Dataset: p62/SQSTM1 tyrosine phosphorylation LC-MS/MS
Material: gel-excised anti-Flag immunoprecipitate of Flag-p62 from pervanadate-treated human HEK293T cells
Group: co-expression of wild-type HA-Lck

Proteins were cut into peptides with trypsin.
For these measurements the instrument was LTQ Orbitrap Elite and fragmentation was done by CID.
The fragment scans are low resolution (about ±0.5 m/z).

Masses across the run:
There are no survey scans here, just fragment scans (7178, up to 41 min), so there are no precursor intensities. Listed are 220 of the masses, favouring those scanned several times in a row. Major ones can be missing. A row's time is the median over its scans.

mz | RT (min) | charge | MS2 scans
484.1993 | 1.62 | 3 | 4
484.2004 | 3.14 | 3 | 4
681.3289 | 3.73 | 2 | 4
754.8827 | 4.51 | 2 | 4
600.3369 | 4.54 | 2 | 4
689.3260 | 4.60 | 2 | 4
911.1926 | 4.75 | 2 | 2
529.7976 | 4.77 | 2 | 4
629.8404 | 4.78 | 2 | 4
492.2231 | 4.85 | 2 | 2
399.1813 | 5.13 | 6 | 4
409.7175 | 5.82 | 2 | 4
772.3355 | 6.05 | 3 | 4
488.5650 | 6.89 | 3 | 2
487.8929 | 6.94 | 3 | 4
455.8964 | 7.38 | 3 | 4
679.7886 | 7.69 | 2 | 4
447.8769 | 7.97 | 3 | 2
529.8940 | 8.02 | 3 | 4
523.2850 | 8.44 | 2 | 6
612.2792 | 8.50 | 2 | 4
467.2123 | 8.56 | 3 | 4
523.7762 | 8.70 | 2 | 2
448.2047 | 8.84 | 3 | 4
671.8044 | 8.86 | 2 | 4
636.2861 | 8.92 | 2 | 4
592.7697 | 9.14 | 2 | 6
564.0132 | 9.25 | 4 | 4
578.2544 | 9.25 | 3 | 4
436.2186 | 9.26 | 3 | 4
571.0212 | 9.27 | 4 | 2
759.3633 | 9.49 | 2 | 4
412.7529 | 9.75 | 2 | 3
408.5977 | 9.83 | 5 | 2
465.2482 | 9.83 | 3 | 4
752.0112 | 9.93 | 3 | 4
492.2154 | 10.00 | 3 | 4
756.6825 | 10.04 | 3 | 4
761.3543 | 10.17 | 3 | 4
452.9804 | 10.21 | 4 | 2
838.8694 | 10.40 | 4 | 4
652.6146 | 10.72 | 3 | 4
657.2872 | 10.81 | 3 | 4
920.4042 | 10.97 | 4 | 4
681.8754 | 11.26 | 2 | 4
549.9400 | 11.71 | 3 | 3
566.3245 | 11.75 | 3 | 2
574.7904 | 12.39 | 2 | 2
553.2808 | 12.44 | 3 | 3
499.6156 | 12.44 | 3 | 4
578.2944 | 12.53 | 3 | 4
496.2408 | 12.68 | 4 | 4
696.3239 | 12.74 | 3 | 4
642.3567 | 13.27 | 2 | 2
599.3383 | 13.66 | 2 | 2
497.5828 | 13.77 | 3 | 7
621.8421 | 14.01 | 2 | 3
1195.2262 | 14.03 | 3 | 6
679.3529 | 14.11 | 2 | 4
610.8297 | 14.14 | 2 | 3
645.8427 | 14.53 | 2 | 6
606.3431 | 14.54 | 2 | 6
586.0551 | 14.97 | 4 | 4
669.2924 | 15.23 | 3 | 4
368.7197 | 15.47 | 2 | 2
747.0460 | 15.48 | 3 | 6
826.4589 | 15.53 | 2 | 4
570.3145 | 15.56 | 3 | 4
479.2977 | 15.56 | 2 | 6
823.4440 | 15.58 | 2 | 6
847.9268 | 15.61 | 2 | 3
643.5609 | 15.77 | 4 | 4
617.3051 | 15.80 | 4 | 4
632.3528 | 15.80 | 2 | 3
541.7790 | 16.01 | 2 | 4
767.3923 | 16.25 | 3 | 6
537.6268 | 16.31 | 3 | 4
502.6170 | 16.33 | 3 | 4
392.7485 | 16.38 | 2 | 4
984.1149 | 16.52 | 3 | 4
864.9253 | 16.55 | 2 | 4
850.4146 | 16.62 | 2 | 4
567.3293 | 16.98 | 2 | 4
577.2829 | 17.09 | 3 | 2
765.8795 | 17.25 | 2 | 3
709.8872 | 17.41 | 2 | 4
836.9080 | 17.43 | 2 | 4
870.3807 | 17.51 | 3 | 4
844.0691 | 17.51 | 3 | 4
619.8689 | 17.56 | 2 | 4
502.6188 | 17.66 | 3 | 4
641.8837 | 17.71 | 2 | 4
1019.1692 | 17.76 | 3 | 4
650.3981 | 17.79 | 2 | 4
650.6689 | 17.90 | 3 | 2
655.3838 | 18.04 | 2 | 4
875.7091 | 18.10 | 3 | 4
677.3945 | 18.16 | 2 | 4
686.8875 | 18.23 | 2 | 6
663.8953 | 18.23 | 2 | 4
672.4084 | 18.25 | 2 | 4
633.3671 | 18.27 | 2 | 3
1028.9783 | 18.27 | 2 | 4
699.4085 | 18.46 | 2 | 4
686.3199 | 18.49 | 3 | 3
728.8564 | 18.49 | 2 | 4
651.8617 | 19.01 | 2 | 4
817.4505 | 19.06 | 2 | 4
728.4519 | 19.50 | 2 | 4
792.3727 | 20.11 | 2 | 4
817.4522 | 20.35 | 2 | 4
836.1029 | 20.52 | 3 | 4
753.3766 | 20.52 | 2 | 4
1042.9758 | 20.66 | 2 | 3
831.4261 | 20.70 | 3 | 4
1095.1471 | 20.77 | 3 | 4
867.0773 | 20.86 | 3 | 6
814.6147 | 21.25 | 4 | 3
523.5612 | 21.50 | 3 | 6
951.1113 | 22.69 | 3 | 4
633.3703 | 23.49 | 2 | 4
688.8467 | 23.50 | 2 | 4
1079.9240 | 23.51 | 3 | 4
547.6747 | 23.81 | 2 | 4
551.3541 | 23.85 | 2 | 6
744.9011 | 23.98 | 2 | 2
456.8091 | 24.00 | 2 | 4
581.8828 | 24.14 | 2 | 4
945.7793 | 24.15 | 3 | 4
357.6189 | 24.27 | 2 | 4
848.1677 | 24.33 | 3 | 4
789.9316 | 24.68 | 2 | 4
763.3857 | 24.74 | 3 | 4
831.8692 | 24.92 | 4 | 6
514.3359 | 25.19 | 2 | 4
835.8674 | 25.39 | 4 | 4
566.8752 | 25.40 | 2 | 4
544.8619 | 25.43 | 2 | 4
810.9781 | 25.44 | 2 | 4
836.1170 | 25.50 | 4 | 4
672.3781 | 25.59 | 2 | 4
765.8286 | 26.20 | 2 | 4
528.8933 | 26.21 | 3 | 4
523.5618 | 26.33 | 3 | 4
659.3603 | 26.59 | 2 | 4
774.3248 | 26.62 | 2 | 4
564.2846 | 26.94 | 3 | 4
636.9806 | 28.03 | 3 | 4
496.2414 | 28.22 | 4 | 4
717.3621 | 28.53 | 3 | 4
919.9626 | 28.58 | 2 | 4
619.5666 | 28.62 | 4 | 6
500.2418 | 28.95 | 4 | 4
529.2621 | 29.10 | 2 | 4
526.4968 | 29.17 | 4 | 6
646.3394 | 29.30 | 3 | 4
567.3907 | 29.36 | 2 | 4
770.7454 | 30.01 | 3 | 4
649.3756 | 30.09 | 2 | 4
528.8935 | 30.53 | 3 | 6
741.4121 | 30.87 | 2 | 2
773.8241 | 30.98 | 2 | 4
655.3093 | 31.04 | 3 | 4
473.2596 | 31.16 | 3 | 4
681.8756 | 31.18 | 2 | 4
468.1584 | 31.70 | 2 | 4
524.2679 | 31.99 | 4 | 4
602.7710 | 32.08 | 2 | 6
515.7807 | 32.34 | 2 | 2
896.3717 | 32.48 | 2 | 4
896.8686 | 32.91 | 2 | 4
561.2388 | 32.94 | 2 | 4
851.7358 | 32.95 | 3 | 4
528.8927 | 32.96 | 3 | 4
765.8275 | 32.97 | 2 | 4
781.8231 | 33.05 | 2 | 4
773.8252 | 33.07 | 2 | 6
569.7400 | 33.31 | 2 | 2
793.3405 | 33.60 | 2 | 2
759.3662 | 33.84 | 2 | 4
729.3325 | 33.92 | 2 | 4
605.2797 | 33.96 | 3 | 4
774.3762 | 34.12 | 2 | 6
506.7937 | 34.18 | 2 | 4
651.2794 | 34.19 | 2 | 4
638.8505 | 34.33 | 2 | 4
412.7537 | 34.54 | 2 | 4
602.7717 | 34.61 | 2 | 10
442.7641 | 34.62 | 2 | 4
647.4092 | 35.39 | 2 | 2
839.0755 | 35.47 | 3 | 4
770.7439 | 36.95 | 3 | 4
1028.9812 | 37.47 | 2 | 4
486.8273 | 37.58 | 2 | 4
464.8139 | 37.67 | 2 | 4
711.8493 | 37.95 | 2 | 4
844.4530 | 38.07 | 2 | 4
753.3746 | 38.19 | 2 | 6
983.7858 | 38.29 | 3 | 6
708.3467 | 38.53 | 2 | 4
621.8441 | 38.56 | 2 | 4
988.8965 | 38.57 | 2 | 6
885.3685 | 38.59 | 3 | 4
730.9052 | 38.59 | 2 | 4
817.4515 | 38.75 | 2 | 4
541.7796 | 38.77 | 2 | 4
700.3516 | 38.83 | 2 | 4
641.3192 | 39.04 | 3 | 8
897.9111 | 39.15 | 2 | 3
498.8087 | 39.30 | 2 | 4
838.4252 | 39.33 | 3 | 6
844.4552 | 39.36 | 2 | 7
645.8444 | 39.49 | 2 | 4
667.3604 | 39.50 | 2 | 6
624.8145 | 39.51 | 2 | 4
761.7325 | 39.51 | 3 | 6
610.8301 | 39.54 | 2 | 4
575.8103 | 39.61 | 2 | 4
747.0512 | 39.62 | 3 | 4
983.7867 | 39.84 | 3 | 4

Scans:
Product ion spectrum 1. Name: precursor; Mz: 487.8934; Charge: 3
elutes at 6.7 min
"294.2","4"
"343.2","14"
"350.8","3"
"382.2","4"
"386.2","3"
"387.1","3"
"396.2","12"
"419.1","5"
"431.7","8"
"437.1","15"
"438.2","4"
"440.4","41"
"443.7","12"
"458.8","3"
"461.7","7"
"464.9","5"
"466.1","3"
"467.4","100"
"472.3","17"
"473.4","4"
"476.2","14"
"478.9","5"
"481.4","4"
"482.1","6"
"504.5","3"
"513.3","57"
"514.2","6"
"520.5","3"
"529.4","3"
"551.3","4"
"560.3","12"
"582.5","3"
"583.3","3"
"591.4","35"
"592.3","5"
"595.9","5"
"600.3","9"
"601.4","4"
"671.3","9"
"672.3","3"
Peak annotations: y3 +APR 343.2; y4 +E 472.3; y5 +Q 600.3; y6 +A 671.3; y9^2 +PPC[Carbamidomethyl] 513.3; y10^2 +R 591.4; y11^3 +H 440.4; b3 +[Formyl]-DHR 437.1; b6^2 +PPC[Carbamidomethyl] 396.2; b7^2 +A 431.7; b9^2 +QE 560.3; b3-18 419.1; b3 M+1 438.2; y4 M+1 473.4; y5 M+1 601.4; y6 M+1 672.3
Candidate peptides:
1) [Formyl]-DHRPPC[Carbamidomethyl]AQEAPR (prob. 0.80)
Source protein: Sequestosome-1 (SQSTM1, Q13501), if the peptide is right

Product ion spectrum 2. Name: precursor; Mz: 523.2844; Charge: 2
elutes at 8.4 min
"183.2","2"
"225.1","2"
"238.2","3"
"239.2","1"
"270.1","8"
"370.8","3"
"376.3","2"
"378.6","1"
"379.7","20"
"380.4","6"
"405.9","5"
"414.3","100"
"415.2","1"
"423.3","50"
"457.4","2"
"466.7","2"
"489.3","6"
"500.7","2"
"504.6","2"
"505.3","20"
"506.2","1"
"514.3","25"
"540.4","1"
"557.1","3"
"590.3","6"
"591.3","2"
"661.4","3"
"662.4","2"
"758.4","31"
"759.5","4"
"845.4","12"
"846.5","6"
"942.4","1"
Peak annotations: y4 489.3; y5 +T 590.3; y6 +A 661.4; y7 +P 758.4; y7^2 379.7; y8 +S 845.4; y8^2 423.3; b6 557.1; y7-18^2 370.8; y8-18^2 414.3; b2-18 183.2; b3-18 270.1; parent-18^2 514.3; y5 M+1 591.3; y7 M+1 759.5; y8 M+1 846.5
Candidate peptides:
1) LSSPATLNSR (prob. 0.99)
Source protein: Trypsin (P00761, Sus scrofa), a common contaminant

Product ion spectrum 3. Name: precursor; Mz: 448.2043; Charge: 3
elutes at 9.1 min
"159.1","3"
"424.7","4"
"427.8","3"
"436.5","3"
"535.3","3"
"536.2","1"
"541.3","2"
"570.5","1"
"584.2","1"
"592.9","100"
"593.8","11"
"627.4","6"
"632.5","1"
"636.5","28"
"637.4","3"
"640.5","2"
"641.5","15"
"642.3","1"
Peak annotations: y10^2 535.3; y11^2 +N[Deamidated] 592.9; y12^2 +S 636.5; y12^3 424.7; y12-18^2 627.4
Candidate peptides:
1) ASN[Deamidated]GDAWVEAHGK (prob. 0.95)
Source protein: Stress-70 protein, mitochondrial (HSPA9, P38646)

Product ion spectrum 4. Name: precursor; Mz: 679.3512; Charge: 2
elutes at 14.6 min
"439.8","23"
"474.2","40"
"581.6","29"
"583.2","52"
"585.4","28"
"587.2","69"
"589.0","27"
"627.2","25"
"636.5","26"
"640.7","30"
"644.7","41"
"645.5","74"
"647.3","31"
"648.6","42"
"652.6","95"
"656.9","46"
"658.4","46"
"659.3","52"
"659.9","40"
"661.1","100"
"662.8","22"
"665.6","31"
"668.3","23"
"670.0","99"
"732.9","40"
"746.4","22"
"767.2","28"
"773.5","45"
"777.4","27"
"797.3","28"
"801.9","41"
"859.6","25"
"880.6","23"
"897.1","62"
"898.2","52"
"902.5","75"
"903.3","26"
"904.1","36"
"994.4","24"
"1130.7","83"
Peak annotations: y4 474.2; y6 +AL 658.4; y7 +D 773.5; y8 +E 902.5; y10 +DL 1130.7; b5 585.4; b9-18 994.4; y8 M+1 903.3
Candidate peptides:
1) LNDLEDALQQAK (prob. 0.99)
Source protein: Keratin, type II cytoskeletal 1 (KRT1, P04264) (or a close relative), a common contaminant

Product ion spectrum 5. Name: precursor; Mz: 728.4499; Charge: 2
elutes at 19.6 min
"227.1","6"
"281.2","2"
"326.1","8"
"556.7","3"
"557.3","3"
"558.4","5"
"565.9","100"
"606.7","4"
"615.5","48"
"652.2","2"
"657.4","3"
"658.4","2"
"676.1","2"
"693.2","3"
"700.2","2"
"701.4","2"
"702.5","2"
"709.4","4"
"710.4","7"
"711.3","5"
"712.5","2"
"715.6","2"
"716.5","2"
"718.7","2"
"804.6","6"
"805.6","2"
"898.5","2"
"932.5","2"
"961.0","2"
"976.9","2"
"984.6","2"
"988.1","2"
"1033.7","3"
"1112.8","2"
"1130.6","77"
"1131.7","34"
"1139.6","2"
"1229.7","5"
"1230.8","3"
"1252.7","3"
Peak annotations: y6 558.4; y7 +V 657.4; y8 +F 804.6; y9 +Q 932.5; y10 +T 1033.7; y11 +P 1130.6; y11^2 565.9; y12 +V 1229.7; y12^2 615.5; b2 +LL 227.1; b3 +V 326.1; b8 898.5; b11 +GAI 1139.6; b12 +I 1252.7; y7 M+1 658.4; y8 M+1 805.6; y11 M+1 1131.7; y12 M+1 1230.8
Candidate peptides:
1) LLVPTQFVGAIIGK (prob. 0.60)
2) ILVPTQFVGAIIGK (prob. 0.40)
The I/L forms fit the peaks equally well.
Source protein: Insulin-like growth factor 2 mRNA-binding protein 3 (IGF2BP3, O00425) (or a close relative)

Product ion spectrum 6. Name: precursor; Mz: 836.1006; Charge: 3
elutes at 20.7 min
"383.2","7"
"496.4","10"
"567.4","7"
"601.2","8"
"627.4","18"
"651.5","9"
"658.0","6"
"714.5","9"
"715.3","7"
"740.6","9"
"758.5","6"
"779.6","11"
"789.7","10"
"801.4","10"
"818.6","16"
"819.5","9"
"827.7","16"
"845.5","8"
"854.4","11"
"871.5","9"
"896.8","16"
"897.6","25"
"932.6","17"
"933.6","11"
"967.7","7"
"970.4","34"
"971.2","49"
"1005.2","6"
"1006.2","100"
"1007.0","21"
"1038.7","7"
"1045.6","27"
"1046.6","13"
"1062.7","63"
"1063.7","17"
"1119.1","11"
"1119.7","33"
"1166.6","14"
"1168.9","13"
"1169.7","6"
Peak annotations: y5 627.4; y7 +PF 871.5; y8 +C[Propionamide] 1045.6; y10^2 +QQ 651.5; y12^2 +YL 789.7; y14^2 +SQ 896.8; y15^2 +F 970.4; y16^2 +A 1006.2; y18^2 +LI 1119.1; y19^2 +V 1168.9; y19^3 779.6; b5 496.4; b6 +A 567.4; b7 +F 714.5; b8 +S 801.4; b14^2 818.6; y7-17 854.4; y17^2 or b18^2 1062.7; y8 M+1 1046.6
Candidate peptides:
1) GLVLIAFSQYLQQC[Propionamide]PFDEHVK (prob. 0.75)
Source protein: Albumin (ALB, P02769, Bos taurus), a common contaminant, if the peptide is right

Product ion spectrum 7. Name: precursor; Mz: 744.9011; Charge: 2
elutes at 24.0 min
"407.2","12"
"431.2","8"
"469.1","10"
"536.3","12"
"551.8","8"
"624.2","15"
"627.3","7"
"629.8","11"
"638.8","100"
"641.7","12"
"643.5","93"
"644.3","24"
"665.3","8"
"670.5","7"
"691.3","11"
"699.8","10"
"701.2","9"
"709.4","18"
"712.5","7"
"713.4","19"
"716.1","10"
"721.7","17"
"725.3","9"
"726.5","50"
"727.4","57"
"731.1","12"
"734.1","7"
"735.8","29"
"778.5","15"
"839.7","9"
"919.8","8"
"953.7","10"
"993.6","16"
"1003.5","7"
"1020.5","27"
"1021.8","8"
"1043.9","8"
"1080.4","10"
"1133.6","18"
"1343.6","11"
Peak annotations: y3 +FLK 407.2; y4 +E 536.3; y6 +EI 778.5; y8 +NQ 1020.5; y9 +L 1133.6; y8-17 1003.5; y11-18 1343.6; parent-18^2 735.8
Candidate peptides:
1) [Formyl]-VDLLNQEIEFLK (prob. 0.80)
Source protein: Keratin, type II cytoskeletal 2 epidermal (KRT2, P35908) (or a close relative), a common contaminant, if the peptide is right

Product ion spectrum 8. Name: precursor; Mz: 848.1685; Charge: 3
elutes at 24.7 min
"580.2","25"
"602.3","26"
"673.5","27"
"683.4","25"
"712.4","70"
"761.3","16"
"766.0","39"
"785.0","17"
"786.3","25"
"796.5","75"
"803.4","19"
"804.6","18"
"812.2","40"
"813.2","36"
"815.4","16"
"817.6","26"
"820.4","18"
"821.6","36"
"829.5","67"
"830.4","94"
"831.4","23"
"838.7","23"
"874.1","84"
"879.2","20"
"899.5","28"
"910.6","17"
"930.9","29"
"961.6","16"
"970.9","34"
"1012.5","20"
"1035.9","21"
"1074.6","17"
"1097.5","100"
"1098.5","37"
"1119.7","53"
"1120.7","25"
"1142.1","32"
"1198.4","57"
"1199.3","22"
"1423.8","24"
Peak annotations: y5 602.3; y6 +A 673.5; y7 +I 786.3; y8 +I 899.5; y9 +I 1012.5; y14 1423.8; y14^2 712.4; y17^2 +PLI 874.1; y18^2 +I 930.9; b7 683.4; b8 +I 796.5; b11 +PLI 1119.7; b16^2 766.0; b18^2 +II 879.2; b20^2 +IA 970.9; b23^2 +DNI 1142.1; y11 or b24^2 1198.4; b11 M+1 1120.7
Candidate peptides:
1) GIEGVQVIPLIPGAGEIIIADNIIK (prob. 0.90)
Source protein: ATP-binding cassette sub-family D member 3 (ABCD3, P28288)

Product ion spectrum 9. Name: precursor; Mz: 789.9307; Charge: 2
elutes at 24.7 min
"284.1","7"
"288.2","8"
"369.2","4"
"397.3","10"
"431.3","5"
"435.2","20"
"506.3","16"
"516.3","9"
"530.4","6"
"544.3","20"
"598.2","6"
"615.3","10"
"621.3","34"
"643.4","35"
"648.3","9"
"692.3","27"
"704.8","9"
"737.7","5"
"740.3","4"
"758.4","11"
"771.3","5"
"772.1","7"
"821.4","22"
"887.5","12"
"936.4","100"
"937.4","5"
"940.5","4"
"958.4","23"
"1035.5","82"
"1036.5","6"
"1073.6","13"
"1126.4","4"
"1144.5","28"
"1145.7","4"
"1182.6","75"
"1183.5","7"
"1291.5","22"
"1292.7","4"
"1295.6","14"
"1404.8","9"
Peak annotations: y2 +LR 288.2; y3 +F 435.2; y4 +A 506.3; y5 +D 621.3; y6 +A 692.3; y7 +E 821.4; y8 +D 936.4; y9 +V 1035.5; y10 +F 1182.6; y11 +L 1295.6; y11^2 648.3; y12^2 +L 704.8; b3 +GLL 284.1; b4 +L 397.3; b5 +F 544.3; b6 +V 643.4; b7 +D 758.4; b8 +E 887.5; b9 +A 958.4; b10 +D 1073.6; b11 +A 1144.5; b12 +F 1291.5; b13 +L 1404.8; b7-18 740.3; b9-18 940.5; b11-18 1126.4; a4 369.2; a5 516.3; a6 615.3; y8 M+1 937.4; y9 M+1 1036.5; b11 M+1 1145.7; y10 M+1 1183.5; b12 M+1 1292.7
Candidate peptides:
1) GLLLFVDEADAFLR (prob. 0.99)
Source protein: ATPase family AAA domain-containing protein 3A (ATAD3A, Q9NVI7) (or a close relative)

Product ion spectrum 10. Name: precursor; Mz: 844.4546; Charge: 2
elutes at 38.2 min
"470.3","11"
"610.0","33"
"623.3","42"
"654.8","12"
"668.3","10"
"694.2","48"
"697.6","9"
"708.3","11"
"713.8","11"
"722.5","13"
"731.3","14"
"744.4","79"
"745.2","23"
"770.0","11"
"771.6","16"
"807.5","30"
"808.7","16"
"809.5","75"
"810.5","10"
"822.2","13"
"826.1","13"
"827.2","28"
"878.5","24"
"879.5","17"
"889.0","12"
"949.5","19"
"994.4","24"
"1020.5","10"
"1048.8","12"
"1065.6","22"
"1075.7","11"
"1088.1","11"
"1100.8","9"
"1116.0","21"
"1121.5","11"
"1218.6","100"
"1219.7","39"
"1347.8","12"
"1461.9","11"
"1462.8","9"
Peak annotations: y5 623.3; y6 +A 694.2; y7 +I 807.5; y8 +A 878.5; y9 +A 949.5; y10 +A 1020.5; y11 +T 1121.5; y12 +P 1218.6; y12^2 610.0; y13 +E 1347.8; y14 +N 1461.9; y14^2 731.3; b4 470.3; b6 +PT 668.3; b10 994.4; b11 +A 1065.6; b7-17 or y14-18^2 722.5; y7 M+1 808.7; y8 M+1 879.5; y12 M+1 1219.7; y14 M+1 1462.8
Candidate peptides:
1) IINEPTAAAIAYGLDR (prob. 0.99)
Source protein: Heat shock 70 kDa protein 1A (HSPA1A, P0DMV8) (or a close relative)

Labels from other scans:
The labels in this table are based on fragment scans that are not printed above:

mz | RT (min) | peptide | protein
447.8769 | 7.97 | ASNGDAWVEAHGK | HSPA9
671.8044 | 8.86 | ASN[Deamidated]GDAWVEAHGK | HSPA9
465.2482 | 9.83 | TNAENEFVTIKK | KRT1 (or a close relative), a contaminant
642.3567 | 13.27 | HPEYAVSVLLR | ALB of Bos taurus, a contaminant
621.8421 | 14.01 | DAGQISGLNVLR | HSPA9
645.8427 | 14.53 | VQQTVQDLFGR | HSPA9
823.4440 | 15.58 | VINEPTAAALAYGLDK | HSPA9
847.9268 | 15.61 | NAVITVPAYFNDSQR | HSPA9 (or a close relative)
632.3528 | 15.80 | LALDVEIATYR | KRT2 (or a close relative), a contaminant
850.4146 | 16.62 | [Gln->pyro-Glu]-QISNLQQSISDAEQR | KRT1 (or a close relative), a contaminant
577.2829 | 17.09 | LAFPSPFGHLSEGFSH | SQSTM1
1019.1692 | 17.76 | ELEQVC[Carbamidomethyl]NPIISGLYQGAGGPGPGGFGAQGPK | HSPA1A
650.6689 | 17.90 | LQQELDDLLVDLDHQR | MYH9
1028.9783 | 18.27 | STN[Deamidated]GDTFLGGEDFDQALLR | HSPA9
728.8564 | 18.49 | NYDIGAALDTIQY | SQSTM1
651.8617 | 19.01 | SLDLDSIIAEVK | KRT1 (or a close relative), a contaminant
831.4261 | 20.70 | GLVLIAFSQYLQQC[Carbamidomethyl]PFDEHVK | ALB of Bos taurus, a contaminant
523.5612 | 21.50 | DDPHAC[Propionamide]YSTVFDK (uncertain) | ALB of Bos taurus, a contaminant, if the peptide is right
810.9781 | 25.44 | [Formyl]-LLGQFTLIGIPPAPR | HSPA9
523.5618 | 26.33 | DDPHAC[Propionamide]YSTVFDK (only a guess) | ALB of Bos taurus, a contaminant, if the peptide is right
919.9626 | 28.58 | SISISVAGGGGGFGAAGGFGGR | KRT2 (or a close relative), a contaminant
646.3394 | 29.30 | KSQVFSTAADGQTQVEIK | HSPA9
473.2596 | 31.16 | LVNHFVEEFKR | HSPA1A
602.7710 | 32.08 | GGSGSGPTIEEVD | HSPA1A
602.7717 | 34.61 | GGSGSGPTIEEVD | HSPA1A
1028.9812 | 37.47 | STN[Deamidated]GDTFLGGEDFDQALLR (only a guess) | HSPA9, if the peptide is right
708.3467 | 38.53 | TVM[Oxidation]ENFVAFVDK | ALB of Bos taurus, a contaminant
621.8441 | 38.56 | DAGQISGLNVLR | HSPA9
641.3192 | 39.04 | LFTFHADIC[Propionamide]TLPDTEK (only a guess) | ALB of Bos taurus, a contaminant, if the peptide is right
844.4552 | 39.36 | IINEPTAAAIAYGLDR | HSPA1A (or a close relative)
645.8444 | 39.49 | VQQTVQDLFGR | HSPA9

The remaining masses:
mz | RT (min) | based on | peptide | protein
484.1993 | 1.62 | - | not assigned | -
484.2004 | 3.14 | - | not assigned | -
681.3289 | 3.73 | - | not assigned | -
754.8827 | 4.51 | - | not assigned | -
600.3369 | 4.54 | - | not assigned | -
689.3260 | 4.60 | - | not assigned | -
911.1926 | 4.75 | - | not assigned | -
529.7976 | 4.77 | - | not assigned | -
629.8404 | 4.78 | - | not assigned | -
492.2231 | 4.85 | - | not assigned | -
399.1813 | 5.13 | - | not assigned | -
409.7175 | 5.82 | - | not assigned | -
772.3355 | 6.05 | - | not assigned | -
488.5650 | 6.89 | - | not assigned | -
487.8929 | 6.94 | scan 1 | [Formyl]-DHRPPC[Carbamidomethyl]AQEAPR (uncertain) | SQSTM1, if the peptide is right
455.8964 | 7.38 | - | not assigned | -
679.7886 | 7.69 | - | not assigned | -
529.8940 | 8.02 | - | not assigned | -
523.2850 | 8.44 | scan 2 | LSSPATLNSR | Trypsin (P00761) of Sus scrofa, a contaminant
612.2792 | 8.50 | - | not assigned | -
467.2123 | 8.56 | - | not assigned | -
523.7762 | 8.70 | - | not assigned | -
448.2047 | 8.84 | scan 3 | ASN[Deamidated]GDAWVEAHGK | HSPA9
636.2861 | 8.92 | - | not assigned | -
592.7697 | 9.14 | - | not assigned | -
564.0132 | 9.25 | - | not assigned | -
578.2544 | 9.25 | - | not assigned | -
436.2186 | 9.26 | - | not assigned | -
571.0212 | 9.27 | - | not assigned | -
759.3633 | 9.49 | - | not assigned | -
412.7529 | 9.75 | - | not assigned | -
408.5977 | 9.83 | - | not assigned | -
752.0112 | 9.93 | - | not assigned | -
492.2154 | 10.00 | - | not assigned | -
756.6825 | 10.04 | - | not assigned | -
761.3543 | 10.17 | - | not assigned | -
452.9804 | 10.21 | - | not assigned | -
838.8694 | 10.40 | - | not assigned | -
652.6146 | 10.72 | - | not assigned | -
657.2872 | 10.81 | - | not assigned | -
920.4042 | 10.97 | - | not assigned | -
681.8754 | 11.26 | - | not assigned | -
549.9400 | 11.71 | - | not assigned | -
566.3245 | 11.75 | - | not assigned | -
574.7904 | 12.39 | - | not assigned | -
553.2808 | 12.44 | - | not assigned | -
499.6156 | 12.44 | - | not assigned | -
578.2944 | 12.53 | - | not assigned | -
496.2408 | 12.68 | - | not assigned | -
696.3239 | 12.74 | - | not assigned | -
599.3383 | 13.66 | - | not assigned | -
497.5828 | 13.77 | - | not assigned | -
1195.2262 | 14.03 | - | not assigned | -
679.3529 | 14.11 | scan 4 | LNDLEDALQQAK | KRT1 (or a close relative), a contaminant
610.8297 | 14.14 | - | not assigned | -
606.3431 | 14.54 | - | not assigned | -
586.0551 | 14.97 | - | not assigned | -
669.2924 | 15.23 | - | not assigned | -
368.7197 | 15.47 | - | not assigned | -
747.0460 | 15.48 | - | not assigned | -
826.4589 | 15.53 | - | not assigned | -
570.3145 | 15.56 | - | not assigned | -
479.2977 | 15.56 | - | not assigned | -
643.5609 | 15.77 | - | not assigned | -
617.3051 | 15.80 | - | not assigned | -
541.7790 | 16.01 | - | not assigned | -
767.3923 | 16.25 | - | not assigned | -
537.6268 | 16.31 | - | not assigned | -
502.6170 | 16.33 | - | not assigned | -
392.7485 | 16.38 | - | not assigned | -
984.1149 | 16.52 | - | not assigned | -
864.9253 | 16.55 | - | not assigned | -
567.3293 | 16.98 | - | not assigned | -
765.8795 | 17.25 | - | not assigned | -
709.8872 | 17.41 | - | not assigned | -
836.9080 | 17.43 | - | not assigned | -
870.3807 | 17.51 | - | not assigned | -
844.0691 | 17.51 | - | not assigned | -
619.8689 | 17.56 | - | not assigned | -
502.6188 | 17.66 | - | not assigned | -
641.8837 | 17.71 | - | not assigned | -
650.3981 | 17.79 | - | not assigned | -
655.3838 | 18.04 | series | probably an ethoxylated polymer, in a series with steps of C2H4O | -
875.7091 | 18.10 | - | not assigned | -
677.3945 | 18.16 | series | probably an ethoxylated polymer, in a series with steps of C2H4O | -
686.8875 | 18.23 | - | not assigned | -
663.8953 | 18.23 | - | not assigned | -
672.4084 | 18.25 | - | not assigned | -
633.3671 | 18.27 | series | probably an ethoxylated polymer, in a series with steps of C2H4O | -
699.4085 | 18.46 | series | probably an ethoxylated polymer, in a series with steps of C2H4O | -
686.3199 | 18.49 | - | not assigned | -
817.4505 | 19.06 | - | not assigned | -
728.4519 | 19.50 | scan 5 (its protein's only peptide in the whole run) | LLVPTQFVGAIIGK (I or L uncertain) | IGF2BP3 (or a close relative) (rests on one peptide)
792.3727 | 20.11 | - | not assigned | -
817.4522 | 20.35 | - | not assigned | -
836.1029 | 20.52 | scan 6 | GLVLIAFSQYLQQC[Propionamide]PFDEHVK (uncertain) | ALB of Bos taurus, a contaminant, if the peptide is right
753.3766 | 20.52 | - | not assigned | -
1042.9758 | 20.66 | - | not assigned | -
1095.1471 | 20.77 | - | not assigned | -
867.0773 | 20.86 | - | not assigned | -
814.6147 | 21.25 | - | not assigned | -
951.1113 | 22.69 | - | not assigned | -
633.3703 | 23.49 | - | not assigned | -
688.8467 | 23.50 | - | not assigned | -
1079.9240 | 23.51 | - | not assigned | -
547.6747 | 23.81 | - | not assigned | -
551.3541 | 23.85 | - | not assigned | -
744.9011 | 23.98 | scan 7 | [Formyl]-VDLLNQEIEFLK (uncertain) | KRT2 (or a close relative), a contaminant, if the peptide is right
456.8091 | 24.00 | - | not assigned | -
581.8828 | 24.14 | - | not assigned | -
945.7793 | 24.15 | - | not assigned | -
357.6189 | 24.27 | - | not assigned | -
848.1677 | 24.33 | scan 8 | GIEGVQVIPLIPGAGEIIIADNIIK | ABCD3
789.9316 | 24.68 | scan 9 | GLLLFVDEADAFLR | ATAD3A (or a close relative)
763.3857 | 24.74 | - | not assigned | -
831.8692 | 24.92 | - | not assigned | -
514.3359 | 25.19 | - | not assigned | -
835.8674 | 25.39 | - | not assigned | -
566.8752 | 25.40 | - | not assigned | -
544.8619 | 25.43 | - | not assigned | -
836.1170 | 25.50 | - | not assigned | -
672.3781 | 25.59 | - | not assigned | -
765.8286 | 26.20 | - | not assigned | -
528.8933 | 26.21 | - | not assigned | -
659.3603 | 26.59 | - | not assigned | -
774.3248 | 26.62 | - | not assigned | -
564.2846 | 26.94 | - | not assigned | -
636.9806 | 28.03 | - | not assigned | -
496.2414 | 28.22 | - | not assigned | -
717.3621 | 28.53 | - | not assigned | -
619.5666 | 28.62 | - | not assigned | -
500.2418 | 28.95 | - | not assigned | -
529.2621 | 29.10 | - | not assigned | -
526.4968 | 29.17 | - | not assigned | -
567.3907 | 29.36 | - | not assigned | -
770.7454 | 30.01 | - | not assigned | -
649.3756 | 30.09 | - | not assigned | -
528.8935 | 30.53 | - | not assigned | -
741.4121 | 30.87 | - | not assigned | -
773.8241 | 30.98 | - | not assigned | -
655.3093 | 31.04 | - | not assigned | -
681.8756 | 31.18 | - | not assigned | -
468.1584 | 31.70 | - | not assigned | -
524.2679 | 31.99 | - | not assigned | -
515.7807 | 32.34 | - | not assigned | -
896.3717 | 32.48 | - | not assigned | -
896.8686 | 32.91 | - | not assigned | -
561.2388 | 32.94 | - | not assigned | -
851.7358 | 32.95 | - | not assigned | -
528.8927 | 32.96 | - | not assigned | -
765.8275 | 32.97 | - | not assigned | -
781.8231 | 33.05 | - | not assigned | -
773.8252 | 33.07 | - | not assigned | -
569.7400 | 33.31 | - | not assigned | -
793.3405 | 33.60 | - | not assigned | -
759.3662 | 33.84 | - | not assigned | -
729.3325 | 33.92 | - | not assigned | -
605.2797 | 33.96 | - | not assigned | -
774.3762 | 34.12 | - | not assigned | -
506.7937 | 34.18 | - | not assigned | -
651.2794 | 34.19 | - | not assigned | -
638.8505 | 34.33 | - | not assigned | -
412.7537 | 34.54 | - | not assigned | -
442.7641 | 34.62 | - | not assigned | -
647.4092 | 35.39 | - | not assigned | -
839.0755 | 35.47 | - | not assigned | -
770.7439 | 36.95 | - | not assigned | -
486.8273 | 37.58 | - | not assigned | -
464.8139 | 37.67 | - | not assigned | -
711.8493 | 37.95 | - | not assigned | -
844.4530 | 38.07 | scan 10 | IINEPTAAAIAYGLDR | HSPA1A (or a close relative)
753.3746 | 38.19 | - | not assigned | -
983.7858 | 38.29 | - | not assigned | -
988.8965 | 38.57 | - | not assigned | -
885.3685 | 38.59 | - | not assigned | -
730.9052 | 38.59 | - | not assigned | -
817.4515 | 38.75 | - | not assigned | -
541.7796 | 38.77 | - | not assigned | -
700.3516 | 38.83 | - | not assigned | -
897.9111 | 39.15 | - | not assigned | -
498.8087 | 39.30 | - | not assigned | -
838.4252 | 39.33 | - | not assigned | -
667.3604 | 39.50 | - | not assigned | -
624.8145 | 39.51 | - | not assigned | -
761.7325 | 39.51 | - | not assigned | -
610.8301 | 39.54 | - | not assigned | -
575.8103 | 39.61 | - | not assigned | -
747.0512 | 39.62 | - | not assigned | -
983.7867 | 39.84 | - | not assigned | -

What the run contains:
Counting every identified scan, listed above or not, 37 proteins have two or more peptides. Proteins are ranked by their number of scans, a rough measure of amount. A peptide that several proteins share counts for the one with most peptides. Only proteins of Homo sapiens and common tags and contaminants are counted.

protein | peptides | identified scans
Sequestosome-1 (SQSTM1, Q13501) | 42 | 335
Stress-70 protein, mitochondrial (HSPA9, P38646) | 27 | 267
Albumin (ALB, P02769, Bos taurus), a common contaminant | 38 | 237
Keratin, type II cytoskeletal 1 (KRT1, P04264), a common contaminant | 25 | 140
Heat shock 70 kDa protein 1A (HSPA1A, P0DMV8) | 21 | 68
Streptavidin (P22629, Streptomyces avidinii), a common contaminant | 5 | 61
Trypsin (P00761, Sus scrofa), a common contaminant | 7 | 49
Heat shock cognate 71 kDa protein (HSPA8, P11142) | 16 | 43
Keratin, type II cytoskeletal 2 epidermal (KRT2, P35908), a common contaminant | 17 | 33
Keratin, type I cytoskeletal 9 (KRT9, P35527), a common contaminant | 12 | 29
Keratin, type I cytoskeletal 10 (KRT10, P13645), a common contaminant | 12 | 22
Dolichyl-diphosphooligosaccharide--protein glycosyltransferase subunit 1 (RPN1, P04843) | 13 | 20
Heterogeneous nuclear ribonucleoprotein M (HNRNPM, P52272) | 8 | 13
Apoptosis-inducing factor 1, mitochondrial (AIFM1, O95831) | 6 | 11
Albumin (ALB, P02768) | 4 | 11
Insulin-like growth factor 2 mRNA-binding protein 1 (IGF2BP1, Q9NZI8) | 7 | 10
Myosin-9 (MYH9, P35579) | 5 | 8
Heterogeneous nuclear ribonucleoprotein K (HNRNPK, P61978) | 5 | 6
Kelch-like protein 22 (KLHL22, Q53GT1) | 5 | 6
T-complex protein 1 subunit gamma (CCT3, P49368) | 4 | 6
Electrogenic aspartate/glutamate antiporter SLC25A13, mitochondrial (SLC25A13, Q9UJS0) | 4 | 6
ATP-binding cassette sub-family E member 1 (ABCE1, P61221) | 4 | 5
X-ray repair cross-complementing protein 6 (XRCC6, P12956) | 4 | 5
ATPase family AAA domain-containing protein 3A (ATAD3A, Q9NVI7) | 3 | 5
ATP-binding cassette sub-family D member 3 (ABCD3, P28288) | 3 | 5
Heterogeneous nuclear ribonucleoprotein Q (SYNCRIP, O60506) | 3 | 4
Probable ATP-dependent RNA helicase DDX5 (DDX5, P17844) | 3 | 4
Arginine--tRNA ligase, cytoplasmic (RARS1, P54136) | 2 | 4
Kelch-like ECH-associated protein 1 (KEAP1, Q14145) | 2 | 4
Alpha-S1-casein (CSN1S1, P02662, Bos taurus), a common contaminant | 2 | 4
KH domain-containing, RNA-binding, signal transduction-associated protein 1 (KHDRBS1, Q07666) | 3 | 3
Coronin-1C (CORO1C, Q9ULV4) | 2 | 3
Heterogeneous nuclear ribonucleoprotein R (HNRNPR, O43390) | 2 | 3
ATPase family AAA domain-containing protein 3B (ATAD3B, Q5T9A4) | 2 | 3
Melanoma-associated antigen D2 (MAGED2, Q9UNF1) | 2 | 3
Tyrosine-protein kinase Lck (LCK, P06239) | 2 | 3
Junction plakoglobin (JUP, P14923) | 2 | 2